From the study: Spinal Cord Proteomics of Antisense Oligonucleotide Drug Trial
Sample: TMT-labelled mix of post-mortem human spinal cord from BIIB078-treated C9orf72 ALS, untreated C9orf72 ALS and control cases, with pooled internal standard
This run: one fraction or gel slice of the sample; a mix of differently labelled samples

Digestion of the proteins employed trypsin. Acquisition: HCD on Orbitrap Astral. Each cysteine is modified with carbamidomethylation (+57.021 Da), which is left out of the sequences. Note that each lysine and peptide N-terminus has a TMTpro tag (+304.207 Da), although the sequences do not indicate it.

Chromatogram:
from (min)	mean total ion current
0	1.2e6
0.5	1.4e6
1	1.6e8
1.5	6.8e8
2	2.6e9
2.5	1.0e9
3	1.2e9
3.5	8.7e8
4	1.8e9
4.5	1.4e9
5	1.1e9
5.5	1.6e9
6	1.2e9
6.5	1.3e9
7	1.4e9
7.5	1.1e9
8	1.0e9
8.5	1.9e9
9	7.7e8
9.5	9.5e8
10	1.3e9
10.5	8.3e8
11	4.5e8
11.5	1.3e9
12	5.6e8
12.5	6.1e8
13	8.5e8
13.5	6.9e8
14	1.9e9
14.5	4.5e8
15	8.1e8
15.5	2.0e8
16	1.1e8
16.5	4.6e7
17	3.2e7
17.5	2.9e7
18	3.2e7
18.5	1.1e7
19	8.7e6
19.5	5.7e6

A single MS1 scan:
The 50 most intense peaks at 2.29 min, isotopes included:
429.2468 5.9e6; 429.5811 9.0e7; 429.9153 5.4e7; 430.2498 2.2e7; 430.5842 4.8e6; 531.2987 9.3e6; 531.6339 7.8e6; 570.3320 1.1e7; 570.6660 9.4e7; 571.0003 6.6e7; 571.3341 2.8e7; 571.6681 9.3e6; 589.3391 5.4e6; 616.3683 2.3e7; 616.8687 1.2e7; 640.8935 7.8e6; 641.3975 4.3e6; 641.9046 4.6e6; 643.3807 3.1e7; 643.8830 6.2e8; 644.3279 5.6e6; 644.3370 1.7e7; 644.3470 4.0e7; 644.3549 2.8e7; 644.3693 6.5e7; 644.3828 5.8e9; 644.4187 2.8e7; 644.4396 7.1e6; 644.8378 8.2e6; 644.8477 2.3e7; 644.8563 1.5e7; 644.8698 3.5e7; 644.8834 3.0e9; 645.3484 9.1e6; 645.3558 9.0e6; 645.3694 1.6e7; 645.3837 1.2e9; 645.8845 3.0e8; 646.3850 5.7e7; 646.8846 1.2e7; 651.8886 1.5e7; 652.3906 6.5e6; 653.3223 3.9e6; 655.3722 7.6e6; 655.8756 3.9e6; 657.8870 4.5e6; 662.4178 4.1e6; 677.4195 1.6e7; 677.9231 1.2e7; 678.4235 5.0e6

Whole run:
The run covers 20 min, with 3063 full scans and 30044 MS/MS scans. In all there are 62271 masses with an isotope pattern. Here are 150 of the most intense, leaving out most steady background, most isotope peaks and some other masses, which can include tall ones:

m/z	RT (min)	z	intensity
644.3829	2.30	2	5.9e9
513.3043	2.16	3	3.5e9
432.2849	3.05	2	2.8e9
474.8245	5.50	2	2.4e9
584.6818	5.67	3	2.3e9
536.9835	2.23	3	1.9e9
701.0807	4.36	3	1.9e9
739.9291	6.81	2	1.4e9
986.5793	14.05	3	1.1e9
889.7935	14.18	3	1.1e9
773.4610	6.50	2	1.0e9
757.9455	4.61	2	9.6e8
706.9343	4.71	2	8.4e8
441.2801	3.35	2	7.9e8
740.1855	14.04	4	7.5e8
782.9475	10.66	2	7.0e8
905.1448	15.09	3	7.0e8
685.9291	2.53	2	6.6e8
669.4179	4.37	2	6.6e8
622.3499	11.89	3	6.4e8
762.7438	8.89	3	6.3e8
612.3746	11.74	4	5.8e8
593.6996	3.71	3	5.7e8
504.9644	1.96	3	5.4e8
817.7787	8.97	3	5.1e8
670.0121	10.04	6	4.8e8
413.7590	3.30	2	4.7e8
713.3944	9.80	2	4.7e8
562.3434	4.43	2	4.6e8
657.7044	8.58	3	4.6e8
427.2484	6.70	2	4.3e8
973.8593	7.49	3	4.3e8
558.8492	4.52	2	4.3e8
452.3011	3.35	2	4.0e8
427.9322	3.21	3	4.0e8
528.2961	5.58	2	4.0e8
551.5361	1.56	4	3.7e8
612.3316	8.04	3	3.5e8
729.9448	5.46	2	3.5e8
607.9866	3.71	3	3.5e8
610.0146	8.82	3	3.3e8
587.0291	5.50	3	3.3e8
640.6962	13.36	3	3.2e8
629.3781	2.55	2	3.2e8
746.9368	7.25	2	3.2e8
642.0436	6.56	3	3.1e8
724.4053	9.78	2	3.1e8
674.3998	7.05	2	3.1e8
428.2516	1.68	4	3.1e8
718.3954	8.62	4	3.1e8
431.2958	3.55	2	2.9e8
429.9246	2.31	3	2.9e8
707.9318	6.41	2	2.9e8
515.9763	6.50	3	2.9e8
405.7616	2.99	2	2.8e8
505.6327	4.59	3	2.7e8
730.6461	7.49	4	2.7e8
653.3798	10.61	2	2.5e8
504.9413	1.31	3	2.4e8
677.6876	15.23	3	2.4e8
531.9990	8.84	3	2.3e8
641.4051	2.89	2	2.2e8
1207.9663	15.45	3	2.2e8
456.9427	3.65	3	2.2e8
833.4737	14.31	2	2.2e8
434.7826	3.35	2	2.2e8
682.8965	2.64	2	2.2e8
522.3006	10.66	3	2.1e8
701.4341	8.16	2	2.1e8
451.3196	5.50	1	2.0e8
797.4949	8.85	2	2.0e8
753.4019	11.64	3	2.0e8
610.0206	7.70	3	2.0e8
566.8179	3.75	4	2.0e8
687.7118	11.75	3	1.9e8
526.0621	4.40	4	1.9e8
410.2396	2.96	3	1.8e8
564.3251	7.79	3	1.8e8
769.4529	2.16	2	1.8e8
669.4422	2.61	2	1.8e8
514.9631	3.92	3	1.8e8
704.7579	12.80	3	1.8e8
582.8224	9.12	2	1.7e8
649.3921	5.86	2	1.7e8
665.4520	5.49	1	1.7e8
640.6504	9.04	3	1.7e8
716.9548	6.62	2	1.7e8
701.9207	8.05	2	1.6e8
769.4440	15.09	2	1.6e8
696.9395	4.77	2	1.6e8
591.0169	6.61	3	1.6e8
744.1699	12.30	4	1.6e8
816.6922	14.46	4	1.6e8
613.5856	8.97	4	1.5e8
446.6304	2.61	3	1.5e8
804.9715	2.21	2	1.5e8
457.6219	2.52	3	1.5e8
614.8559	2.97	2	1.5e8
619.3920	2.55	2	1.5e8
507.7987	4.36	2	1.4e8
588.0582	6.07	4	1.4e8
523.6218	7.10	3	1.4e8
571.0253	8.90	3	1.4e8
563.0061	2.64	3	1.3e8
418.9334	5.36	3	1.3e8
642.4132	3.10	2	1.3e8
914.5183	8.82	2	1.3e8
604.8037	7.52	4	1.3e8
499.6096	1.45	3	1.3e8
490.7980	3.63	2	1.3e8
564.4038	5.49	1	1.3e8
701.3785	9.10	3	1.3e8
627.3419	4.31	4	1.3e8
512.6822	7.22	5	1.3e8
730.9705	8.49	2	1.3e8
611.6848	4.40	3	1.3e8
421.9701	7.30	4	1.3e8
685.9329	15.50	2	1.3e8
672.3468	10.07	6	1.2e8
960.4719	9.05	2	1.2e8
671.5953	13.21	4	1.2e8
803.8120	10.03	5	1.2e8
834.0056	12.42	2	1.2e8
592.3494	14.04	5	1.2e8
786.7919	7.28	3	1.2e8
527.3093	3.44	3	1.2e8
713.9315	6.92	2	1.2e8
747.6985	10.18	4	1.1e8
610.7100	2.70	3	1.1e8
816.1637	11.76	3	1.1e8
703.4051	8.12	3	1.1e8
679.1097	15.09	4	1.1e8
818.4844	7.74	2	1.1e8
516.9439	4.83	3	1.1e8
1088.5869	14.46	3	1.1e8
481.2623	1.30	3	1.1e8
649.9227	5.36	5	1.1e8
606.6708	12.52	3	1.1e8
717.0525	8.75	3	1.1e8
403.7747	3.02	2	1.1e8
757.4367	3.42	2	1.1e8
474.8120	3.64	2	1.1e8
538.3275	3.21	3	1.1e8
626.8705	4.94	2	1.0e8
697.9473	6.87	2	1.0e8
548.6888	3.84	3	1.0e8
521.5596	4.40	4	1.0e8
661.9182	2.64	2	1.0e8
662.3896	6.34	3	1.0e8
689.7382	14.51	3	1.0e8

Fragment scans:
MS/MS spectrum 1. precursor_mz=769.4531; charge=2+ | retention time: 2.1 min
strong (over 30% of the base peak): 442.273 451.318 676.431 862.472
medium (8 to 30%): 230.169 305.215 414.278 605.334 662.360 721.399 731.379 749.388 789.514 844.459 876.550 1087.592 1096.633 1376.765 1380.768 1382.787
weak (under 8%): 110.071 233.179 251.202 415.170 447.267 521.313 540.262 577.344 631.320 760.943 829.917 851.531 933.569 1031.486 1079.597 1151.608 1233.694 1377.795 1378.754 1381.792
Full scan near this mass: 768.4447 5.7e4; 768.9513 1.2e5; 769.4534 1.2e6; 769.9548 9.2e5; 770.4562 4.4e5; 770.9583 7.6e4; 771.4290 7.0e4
Fragment annotation:
y1 +K 451.318
y3 +PQ 676.431
y4 +L 789.514
y5 +S 876.550
y6 +G 933.569
y7 +Y 1096.633
b1 +H 442.273
b2 +Y 605.334
b3 +G 662.360
b4 +S 749.388
b5 +L 862.472
b7 +PQ 1087.592
y7-NH3 1079.597
b4-H2O 731.379
b5-H2O 844.459
a1 414.278
a2 577.344
a4 721.399
precursor-NH3 2+ 760.943
imm(H) 110.071
whole tag 305.215
Top candidate: HYGSLPQK [confident, 99%]
From: Myelin basic protein (MBP, P02686)

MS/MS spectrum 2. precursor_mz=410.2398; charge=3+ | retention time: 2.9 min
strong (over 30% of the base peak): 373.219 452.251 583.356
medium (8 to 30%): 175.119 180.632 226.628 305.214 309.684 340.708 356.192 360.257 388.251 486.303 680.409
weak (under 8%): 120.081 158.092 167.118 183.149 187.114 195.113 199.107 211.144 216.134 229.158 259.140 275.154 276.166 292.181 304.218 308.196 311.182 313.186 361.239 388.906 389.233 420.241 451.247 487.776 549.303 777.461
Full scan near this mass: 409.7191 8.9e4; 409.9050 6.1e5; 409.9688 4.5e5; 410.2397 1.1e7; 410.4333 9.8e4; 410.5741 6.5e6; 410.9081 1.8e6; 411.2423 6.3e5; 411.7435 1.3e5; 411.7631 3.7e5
Fragment annotation:
y1 +R 175.119
y2 +T 276.166
y3 +P 373.219
y3 2+ 187.114
y4 +L 486.303
y5 +P 583.356
y5 2+ 292.181
y6 +P 680.409
y6 2+ 340.708
y7 +P 777.461
y7 2+ 389.233
b1 +M(+15.99) 452.251
b2 +P 549.303
y1-NH3 158.092
y2-NH3 259.140
y3-NH3 356.192
precursor-CH4SO 3+ 388.906
PP-CO internal 167.118
PL-CO internal 183.149
PP internal 195.113
PT internal 199.107
PL internal 211.144
PPL internal 308.196
whole tag 305.214
Top candidate: M(+15.99)PPPLPTR [confident, 99%]
From: Glial fibrillary acidic protein (GFAP, P14136)

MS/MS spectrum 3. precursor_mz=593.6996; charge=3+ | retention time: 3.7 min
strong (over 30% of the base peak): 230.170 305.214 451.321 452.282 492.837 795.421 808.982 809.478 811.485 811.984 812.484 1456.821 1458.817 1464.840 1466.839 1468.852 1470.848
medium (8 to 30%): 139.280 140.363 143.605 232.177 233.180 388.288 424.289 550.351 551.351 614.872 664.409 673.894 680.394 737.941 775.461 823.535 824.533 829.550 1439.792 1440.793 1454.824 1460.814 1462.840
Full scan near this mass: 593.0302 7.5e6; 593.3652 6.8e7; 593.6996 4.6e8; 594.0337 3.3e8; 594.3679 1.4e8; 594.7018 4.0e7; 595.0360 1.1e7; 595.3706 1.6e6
Fragment annotation:
y1 +K 451.321
y3 2+ +TK 492.837
y4 2+ +D 550.351
y5 2+ +E 614.872
y6 2+ +V 664.409
b1 +F 452.282
b2 +V 551.351
b3 +E 680.394
b4 +D 795.421
a1 424.289
whole tag 305.214
Top candidate: FVEDTKK [confident, 99%]
From: Carbonyl reductase [NADPH] 1 (CBR1, P16152)

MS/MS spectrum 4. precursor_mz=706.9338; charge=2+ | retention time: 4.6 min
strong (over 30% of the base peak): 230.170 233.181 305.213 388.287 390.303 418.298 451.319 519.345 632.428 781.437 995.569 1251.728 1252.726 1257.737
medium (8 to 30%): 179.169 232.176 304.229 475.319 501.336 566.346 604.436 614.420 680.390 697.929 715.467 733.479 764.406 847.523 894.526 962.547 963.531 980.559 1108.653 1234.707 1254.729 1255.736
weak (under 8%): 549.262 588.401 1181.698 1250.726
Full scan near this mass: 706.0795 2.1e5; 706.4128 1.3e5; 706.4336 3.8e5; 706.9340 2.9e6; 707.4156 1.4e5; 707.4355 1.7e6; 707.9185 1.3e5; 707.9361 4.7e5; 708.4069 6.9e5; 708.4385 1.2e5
Fragment annotation:
y1 +K 451.319
y2 +D 566.346
y3 +N 680.390
y4 +T 781.437
y5 +I 894.526
y6 +T 995.569
b1 +I 418.298
b2 +T 519.345
b3 +I 632.428
b4 +T 733.479
b5 +N 847.523
b6 +D 962.547
y4-NH3 764.406
b2-H2O 501.336
b3-H2O 614.420
b4-H2O 715.467
a1 390.303
a3 604.436
precursor-H2O 2+ 697.929
whole tag 305.213
Top candidate: ITITNDK [probable, 85%]; or ITLTNDK [unlikely, 15%]
From: Heat shock cognate 71 kDa protein (HSPA8, P11142) (or a close relative)

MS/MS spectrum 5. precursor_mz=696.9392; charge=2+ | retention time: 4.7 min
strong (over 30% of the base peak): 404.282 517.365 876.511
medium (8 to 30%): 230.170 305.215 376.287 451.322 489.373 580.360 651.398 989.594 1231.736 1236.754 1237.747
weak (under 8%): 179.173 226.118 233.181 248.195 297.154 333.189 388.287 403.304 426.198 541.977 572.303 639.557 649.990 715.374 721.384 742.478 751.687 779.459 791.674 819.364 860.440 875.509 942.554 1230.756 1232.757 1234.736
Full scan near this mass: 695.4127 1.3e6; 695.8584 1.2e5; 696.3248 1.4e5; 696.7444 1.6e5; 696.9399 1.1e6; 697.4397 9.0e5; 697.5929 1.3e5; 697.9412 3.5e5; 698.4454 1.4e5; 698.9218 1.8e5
Fragment annotation:
y1 +K 451.322
y2 +E 580.360
y3 +A 651.398
y5 +GA 779.459
y6 +P 876.511
y7 +I 989.594
b1 +V 404.282
b2 +I 517.365
b5 +PGA 742.478
b7 +AE 942.554
a1 376.287
a2 489.373
PGA internal 226.118
PGAA internal 297.154
PGAAE internal 426.198
whole tag 305.215
Top candidate: VIPGAAEK [confident, 99%]
From: Septin-2 (SEPTIN2, Q15019)

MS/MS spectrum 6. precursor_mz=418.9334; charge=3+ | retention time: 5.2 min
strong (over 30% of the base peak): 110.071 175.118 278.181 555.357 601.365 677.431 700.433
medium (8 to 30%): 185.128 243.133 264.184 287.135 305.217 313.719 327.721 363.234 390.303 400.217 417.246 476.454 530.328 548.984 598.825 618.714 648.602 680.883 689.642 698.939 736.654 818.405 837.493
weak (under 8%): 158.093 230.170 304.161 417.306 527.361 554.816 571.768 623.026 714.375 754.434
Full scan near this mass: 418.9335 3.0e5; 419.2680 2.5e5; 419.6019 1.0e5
Fragment annotation:
y1 +R 175.118
y2 +E 304.161
y3 +L 417.246
y4 +I 530.328
y5 +A 601.365
y6 +V 700.433
y7 +H 837.493
b2 +LH 555.357
b2 2+ 278.181
b4 2+ +VA 363.234
y1-NH3 158.093
y2-NH3 287.135
y3-NH3 400.217
a1 390.303
a2 527.361
AI internal 185.128
LE internal 243.133
imm(H) 110.071
Top candidate: LHVAILER [confident, 99%]
From: Plectin (PLEC, Q15149)

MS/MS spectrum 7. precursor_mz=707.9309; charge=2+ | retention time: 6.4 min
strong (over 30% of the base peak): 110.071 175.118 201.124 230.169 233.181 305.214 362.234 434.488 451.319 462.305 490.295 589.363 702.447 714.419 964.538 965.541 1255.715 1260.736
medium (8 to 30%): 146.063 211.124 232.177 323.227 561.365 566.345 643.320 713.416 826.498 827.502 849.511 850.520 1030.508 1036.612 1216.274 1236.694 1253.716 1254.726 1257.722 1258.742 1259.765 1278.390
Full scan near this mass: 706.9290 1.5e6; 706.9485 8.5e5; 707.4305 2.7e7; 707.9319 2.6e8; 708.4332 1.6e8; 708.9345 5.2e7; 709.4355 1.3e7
Fragment annotation:
y1 +K 451.319
y2 +D 566.345
y3 +F 713.416
y4 +L 826.498
b1 +G 362.234
b2 +Q 490.295
b3 +V 589.363
b4 +L 702.447
b5 +F 849.511
b6 +D 964.538
y6-NH3 1036.612
a2 462.305
a3 561.365
whole tag 305.214
b6 M+1 965.541
Top candidate: GQVLFDK [confident, 99%]
From: Band 4.1-like protein 3 (EPB41L3, Q9Y2J2) (or a close relative)

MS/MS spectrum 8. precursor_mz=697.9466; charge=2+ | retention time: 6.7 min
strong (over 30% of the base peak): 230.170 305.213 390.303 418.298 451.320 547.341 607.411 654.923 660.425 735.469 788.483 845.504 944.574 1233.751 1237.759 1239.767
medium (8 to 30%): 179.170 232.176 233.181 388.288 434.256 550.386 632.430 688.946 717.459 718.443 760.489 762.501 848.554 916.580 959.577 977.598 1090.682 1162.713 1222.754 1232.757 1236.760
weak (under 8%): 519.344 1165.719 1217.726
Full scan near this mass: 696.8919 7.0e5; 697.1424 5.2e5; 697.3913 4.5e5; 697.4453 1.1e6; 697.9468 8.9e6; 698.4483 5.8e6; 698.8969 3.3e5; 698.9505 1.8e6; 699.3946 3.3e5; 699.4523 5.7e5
Fragment annotation:
y1 +K 451.320
y2 +V 550.386
y3 +G 607.411
y4 +Q 735.469
y5 +L 848.554
y6 +E 977.598
b1 +L 418.298
b2 +E 547.341
b3 +L 660.425
b4 +Q 788.483
b5 +G 845.504
b6 +V 944.574
y4-H2O 717.459
y4-NH3 718.443
y6-H2O 959.577
a1 390.303
a2 519.344
a3 632.430
a4 760.489
a6 916.580
precursor-H2O 2+ 688.946
whole tag 305.213
Top candidate: LELQGVK [confident, 99%]
From: Glyoxalase domain-containing protein 4 (GLOD4, Q9HC38)

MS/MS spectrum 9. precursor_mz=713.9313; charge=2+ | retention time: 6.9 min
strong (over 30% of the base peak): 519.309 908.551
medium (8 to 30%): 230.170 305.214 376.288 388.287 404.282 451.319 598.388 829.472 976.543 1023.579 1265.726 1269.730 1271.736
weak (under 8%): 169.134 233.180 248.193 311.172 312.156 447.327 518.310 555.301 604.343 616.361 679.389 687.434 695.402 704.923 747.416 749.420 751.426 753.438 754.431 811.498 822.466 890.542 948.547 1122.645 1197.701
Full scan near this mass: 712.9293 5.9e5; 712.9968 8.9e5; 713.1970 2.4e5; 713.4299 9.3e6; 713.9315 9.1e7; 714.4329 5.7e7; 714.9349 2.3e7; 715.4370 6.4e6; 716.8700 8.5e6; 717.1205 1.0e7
Fragment annotation:
y1 +K 451.319
y2 +F 598.388
y4 +VN 811.498
y5 +P 908.551
y6 +D 1023.579
b1 +V 404.282
b2 +D 519.309
b3 +P 616.361
b5 +VN 829.472
b6 +F 976.543
y3-NH3 695.402
a1 376.288
a6 948.547
precursor-H2O 2+ 704.923
PVN internal 311.172
DPV internal 312.156
whole tag 305.214
Top candidate: VDPVNFK [confident, 98%]
From: Hemoglobin subunit alpha (HBA1, P69905) (or a close relative)

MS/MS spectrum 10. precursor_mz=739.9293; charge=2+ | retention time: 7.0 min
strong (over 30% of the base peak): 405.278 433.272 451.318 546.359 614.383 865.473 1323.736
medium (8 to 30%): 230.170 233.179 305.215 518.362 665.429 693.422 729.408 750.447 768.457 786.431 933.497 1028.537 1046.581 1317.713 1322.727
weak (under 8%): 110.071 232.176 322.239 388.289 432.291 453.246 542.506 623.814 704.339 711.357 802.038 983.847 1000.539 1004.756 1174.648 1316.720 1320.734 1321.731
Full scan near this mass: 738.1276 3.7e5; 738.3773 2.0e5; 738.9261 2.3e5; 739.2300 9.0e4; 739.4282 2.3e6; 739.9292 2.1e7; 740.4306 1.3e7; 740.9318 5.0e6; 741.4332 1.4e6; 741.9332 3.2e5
Fragment annotation:
y1 +K 451.318
y2 +Y 614.383
y3 +D 729.408
y4 +G 786.431
y5 +F 933.497
y6 +I 1046.581
b1 +Q 433.272
b2 +I 546.359
b3 +F 693.422
b4 +G 750.447
b5 +D 865.473
b6 +Y 1028.537
a1 405.278
a2 518.362
a3 665.429
a6 1000.539
whole tag 305.215
Top candidate: QIFGDYK [confident, 99%]
From: Myelin proteolipid protein (PLP1, P60201)

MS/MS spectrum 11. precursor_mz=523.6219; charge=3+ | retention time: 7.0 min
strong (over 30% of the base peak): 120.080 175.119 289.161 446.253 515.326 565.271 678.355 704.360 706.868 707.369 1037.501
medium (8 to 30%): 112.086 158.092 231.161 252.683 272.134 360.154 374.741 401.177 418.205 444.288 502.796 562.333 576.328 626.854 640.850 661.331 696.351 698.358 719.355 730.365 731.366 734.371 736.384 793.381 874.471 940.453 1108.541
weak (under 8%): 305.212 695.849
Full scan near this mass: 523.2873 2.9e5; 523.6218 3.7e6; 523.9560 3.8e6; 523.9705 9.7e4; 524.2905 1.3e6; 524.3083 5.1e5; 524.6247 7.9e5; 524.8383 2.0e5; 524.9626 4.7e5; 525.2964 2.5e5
Fragment annotation:
y1 +R 175.119
y2 +N 289.161
y3 +E 418.205
y4 +F 565.271
y5 +L 678.355
y6 +D 793.381
y7 +F 940.453
y8 +P 1037.501
y9 +A 1108.541
b1 2+ +R 231.161
b5 2+ 446.253
b6 2+ +L 502.796
b7 2+ +F 576.328
b8 2+ +E 640.850
y1-NH3 158.092
y2-NH3 272.134
y3-NH3 401.177
y5-NH3 661.331
b2-NH3 515.326
b5-NH3 874.471
PFD internal 360.154
imm(R-NH3) 112.086
imm(F) 120.080
whole tag 305.212
Top candidate: RAPFDLFENR [confident, 99%]
From: Heat shock protein HSP 90-alpha (HSP90AA1, P07900)

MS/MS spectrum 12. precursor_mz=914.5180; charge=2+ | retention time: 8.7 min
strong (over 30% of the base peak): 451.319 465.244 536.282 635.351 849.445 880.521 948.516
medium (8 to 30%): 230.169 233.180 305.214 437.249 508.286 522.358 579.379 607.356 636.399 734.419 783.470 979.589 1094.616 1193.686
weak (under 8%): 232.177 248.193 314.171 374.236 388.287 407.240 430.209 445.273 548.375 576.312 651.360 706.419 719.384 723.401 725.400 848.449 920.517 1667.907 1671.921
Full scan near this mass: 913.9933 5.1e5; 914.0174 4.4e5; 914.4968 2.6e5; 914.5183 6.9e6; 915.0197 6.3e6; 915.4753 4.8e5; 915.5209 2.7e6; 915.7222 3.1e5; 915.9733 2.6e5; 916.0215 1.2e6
Fragment annotation:
y1 +K 451.319
y2 +A 522.358
y3 +G 579.379
y4 +G 636.399
y5 +F 783.470
y6 +P 880.521
y7 +V 979.589
y8 +D 1094.616
y9 +V 1193.686
b1 +C 465.244
b2 +A 536.282
b3 +V 635.351
b4 +V 734.419
b5 +D 849.445
b6 +V 948.516
a1 437.249
a2 508.286
a3 607.356
a4 706.419
a6 920.517
VVD internal 314.171
PFGGA internal 430.209
whole tag 305.214
Top candidate: CAVVDVPFGGAK [confident, 99%]
From: Glutamate dehydrogenase 1, mitochondrial (GLUD1, P00367) (or a close relative)

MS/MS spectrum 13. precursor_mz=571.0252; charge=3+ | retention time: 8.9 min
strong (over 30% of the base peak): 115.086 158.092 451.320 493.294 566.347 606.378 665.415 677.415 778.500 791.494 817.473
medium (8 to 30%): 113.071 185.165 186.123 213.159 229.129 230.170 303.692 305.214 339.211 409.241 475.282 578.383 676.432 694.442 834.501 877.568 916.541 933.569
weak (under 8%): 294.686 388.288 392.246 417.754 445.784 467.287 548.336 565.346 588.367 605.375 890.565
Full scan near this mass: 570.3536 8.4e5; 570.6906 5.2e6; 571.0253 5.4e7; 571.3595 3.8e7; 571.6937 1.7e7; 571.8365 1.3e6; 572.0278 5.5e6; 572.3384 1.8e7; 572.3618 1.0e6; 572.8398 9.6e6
Fragment annotation:
y1 +K 451.320
y2 +D 566.347
y3 +V 665.415
y4 +I 778.500
y5 +V 877.568
b1 +S 392.246
b2 +T 493.294
b3 +L 606.378
b4 +A 677.415
b5 +R(+0.98) 834.501
b5 2+ 417.754
b6 +V 933.569
b6 2+ 467.287
y2-H2O 548.336
b2-H2O 475.282
b3-H2O 588.367
b5-NH3 817.473
b5-NH3 2+ 409.241
b6-NH3 916.541
a3 578.383
precursor-NH3 3+ 565.346
VI-CO internal 185.165
VI internal 213.159
AR(+0.98) internal 229.129
whole tag 305.214
Top candidate: STLAR(+0.98)VIVDK [probable, 90%]
From: 2',3'-cyclic-nucleotide 3'-phosphodiesterase (CNP, P09543)

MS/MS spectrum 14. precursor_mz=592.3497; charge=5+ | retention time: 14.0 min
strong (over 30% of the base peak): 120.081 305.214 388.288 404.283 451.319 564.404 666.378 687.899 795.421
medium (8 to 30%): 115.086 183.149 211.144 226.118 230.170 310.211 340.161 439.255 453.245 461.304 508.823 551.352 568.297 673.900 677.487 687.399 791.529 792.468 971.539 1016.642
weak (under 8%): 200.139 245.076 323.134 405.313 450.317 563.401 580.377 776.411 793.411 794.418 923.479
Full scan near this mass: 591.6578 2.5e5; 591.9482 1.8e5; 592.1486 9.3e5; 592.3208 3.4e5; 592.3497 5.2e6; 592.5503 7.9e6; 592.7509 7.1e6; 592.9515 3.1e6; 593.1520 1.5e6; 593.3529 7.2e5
Fragment annotation:
y1 +K 451.319
y2 +I 564.404
y3 +L 677.487
y4 +N 791.529
y6 +PQ 1016.642
y6 2+ 508.823
y9 2+ +VEE 687.399
y11 2+ +PL 792.468
b1 +V 404.283
b2 +F 551.352
b3 +D 666.378
b4 +E 795.421
b6 2+ +FK 687.899
b11 2+ 971.539
PL-CO internal 183.149
PL internal 211.144
PQ internal 226.118
DE internal 245.076
PLV internal 310.211
PQN internal 340.161
PLVE internal 439.255
PQNL internal 453.245
PLVEE internal 568.297
FK internal 580.377
imm(F) 120.081
whole tag 305.214
Top candidate: VFDEFKPLVEEPQNLIK [confident, 99%]
From: Albumin (ALB, P02768)

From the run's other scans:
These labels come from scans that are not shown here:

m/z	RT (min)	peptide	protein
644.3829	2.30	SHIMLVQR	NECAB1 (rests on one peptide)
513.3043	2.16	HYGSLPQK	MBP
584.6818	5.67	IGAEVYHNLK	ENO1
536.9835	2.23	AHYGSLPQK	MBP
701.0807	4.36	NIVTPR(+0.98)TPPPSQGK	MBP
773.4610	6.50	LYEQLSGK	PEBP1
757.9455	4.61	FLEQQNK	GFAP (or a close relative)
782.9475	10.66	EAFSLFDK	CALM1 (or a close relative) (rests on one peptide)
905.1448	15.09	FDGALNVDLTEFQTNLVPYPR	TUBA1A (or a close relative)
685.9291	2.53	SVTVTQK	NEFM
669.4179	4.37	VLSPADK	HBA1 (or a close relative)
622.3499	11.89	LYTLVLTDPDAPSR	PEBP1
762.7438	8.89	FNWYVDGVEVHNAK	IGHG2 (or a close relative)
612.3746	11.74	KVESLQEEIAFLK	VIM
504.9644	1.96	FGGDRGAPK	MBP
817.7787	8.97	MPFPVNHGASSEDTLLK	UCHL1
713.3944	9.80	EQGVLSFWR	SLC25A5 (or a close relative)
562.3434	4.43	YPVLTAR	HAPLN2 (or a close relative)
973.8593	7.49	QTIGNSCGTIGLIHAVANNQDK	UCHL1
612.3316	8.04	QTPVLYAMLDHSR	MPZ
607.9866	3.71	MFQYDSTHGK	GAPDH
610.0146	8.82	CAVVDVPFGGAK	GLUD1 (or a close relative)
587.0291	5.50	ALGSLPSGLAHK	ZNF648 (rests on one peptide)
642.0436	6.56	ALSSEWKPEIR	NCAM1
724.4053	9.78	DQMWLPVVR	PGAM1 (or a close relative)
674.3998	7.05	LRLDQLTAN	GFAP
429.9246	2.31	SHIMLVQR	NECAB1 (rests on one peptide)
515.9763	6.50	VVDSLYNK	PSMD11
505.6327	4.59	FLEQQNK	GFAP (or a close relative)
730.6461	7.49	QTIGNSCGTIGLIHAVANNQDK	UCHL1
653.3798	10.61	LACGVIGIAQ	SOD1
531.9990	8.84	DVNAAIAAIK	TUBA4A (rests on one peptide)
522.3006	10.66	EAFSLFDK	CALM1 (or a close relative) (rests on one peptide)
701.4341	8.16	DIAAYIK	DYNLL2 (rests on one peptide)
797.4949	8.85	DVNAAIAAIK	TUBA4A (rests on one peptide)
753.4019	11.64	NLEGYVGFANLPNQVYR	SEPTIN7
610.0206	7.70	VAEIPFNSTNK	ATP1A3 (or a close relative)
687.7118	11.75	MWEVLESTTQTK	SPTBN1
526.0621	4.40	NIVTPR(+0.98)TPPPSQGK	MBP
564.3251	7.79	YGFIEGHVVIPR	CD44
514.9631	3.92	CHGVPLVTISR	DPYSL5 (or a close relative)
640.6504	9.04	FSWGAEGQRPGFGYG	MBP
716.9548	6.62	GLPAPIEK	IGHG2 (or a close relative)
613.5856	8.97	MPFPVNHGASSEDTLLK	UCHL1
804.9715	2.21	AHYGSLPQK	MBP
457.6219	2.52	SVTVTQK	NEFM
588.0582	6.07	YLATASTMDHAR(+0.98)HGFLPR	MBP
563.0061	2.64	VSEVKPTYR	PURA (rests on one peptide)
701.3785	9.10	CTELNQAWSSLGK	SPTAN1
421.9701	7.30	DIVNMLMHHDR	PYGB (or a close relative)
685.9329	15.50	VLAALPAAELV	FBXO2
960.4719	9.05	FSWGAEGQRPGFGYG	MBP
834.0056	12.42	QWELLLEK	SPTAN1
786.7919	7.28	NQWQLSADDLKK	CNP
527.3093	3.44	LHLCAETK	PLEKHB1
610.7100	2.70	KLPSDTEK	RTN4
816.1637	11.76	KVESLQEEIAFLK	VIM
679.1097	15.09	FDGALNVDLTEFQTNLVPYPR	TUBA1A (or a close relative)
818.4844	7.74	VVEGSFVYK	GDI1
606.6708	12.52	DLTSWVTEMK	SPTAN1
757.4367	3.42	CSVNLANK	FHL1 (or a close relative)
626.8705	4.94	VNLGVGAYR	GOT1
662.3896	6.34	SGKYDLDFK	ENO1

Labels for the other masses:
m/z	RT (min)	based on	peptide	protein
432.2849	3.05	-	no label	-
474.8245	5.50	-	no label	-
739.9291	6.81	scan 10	QIFGDYK	PLP1
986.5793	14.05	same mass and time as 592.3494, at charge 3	VFDEFKPLVEEPQNLIK	ALB
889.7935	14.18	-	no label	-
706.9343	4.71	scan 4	ITITNDK	HSPA8 (or a close relative)
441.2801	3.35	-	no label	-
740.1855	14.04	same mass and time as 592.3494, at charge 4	VFDEFKPLVEEPQNLIK	ALB
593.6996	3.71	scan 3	FVEDTKK	CBR1
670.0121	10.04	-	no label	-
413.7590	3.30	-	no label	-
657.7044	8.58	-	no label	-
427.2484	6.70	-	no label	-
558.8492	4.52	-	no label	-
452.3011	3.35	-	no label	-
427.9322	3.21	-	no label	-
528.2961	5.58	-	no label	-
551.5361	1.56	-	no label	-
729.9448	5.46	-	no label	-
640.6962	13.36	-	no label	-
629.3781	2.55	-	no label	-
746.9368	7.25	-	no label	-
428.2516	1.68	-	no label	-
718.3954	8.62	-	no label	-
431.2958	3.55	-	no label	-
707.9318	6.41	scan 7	GQVLFDK	EPB41L3 (or a close relative)
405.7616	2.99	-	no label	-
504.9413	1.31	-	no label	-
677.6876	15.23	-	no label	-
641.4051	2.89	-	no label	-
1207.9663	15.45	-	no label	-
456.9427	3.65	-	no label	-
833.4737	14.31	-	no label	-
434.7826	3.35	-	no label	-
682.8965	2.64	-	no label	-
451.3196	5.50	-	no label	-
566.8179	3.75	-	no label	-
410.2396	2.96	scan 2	M(+15.99)PPPLPTR	GFAP
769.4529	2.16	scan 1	HYGSLPQK	MBP
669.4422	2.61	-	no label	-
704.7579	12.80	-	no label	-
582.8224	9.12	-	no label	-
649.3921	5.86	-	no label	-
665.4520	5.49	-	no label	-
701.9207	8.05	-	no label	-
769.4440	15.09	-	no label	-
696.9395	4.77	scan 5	VIPGAAEK	SEPTIN2
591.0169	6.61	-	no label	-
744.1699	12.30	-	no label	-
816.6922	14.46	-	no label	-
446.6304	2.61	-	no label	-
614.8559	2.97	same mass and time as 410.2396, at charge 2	M(+15.99)PPPLPTR	GFAP
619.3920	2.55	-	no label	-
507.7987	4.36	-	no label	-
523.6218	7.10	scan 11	RAPFDLFENR	HSP90AA1
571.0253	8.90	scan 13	STLAR(+0.98)VIVDK	CNP
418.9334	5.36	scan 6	LHVAILER	PLEC
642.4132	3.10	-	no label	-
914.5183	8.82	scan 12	CAVVDVPFGGAK	GLUD1 (or a close relative)
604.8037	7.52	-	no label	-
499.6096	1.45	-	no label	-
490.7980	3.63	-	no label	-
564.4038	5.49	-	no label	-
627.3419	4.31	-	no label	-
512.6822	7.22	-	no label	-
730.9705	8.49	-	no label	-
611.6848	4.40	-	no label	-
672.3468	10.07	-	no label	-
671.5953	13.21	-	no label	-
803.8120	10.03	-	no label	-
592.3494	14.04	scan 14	VFDEFKPLVEEPQNLIK	ALB
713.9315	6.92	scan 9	VDPVNFK	HBA1 (or a close relative)
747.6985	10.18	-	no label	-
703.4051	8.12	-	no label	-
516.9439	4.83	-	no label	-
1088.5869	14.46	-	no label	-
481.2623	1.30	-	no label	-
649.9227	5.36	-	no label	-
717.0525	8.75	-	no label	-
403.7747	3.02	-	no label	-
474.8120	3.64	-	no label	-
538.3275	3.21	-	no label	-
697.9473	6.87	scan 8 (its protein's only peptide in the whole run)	LELQGVK	GLOD4 (rests on one peptide)
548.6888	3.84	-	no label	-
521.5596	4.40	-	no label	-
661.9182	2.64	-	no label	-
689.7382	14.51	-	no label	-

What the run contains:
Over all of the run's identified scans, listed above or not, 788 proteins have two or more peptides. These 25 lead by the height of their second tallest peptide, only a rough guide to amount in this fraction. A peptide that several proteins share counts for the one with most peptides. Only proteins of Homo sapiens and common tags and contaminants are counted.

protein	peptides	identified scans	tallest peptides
Myelin basic protein (MBP, P02686)	23	75	3.5e9 1.9e9 1.9e9
Heat shock cognate 71 kDa protein (HSPA8, P11142)	17	27	1.3e9 8.4e8 4.4e7
Phosphatidylethanolamine-binding protein 1 (PEBP1, P30086)	9	32	1.0e9 6.4e8 7.1e6
Ubiquitin carboxyl-terminal hydrolase isozyme L1 (UCHL1, P09936)	7	24	5.1e8 4.3e8 3.3e6
Glial fibrillary acidic protein (GFAP, P14136)	37	67	9.6e8 3.1e8 1.8e8
Immunoglobulin heavy constant gamma 2 (IGHG2, P01859)	5	10	6.3e8 1.7e8 1.4e7
Dihydropyrimidinase-related protein 5 (DPYSL5, Q9BPU6)	5	8	1.8e8 1.4e8 4.0e6
Spectrin alpha chain, non-erythrocytic 1 (SPTAN1, Q13813)	14	25	1.3e8 1.2e8 1.1e8
2',3'-cyclic-nucleotide 3'-phosphodiesterase (CNP, P09543)	15	20	1.4e8 1.2e8 3.6e7
Hemoglobin subunit alpha (HBA1, P69905)	6	15	6.6e8 1.2e8 5.0e7
Tubulin alpha-1A chain (TUBA1A, Q71U36) (or a close relative)	18	36	1.3e8 1.1e8 4.7e7
Alpha-enolase (ENO1, P06733)	16	34	2.3e9 1.0e8 6.0e7
Aspartate aminotransferase, cytoplasmic (GOT1, P17174)	6	10	1.0e8 1.0e8 2.2e7
Sodium/potassium-transporting ATPase subunit alpha-3 (ATP1A3, P13637)	11	17	2.0e8 9.4e7 2.1e7
F-box only protein 2 (FBXO2, Q9UK22)	4	7	1.3e8 8.5e7 1.9e6
Pyruvate kinase PKM (PKM, P14618)	10	14	7.1e7 6.8e7 4.4e6
Glyceraldehyde-3-phosphate dehydrogenase (GAPDH, P04406)	18	30	3.5e8 5.8e7 1.9e7
Septin-7 (SEPTIN7, Q16181)	5	12	2.0e8 5.8e7 2.2e7
WD repeat-containing protein 1 (WDR1, O75083)	6	8	8.9e7 5.7e7 3.4e7
Myelin protein P0 (MPZ, P25189)	8	15	3.5e8 5.5e7 7.0e6
Gelsolin (GSN, P06396)	14	23	6.5e7 5.3e7 8.9e6
Carbonyl reductase [NADPH] 1 (CBR1, P16152)	5	10	5.7e8 5.3e7 1.4e7
Neuroblast differentiation-associated protein AHNAK (AHNAK, Q09666)	16	28	6.5e7 5.1e7 1.4e7
Catalase (CAT, P04040)	3	6	7.5e7 5.1e7 3.3e5
Plectin (PLEC, Q15149)	23	32	1.3e8 4.9e7 3.0e7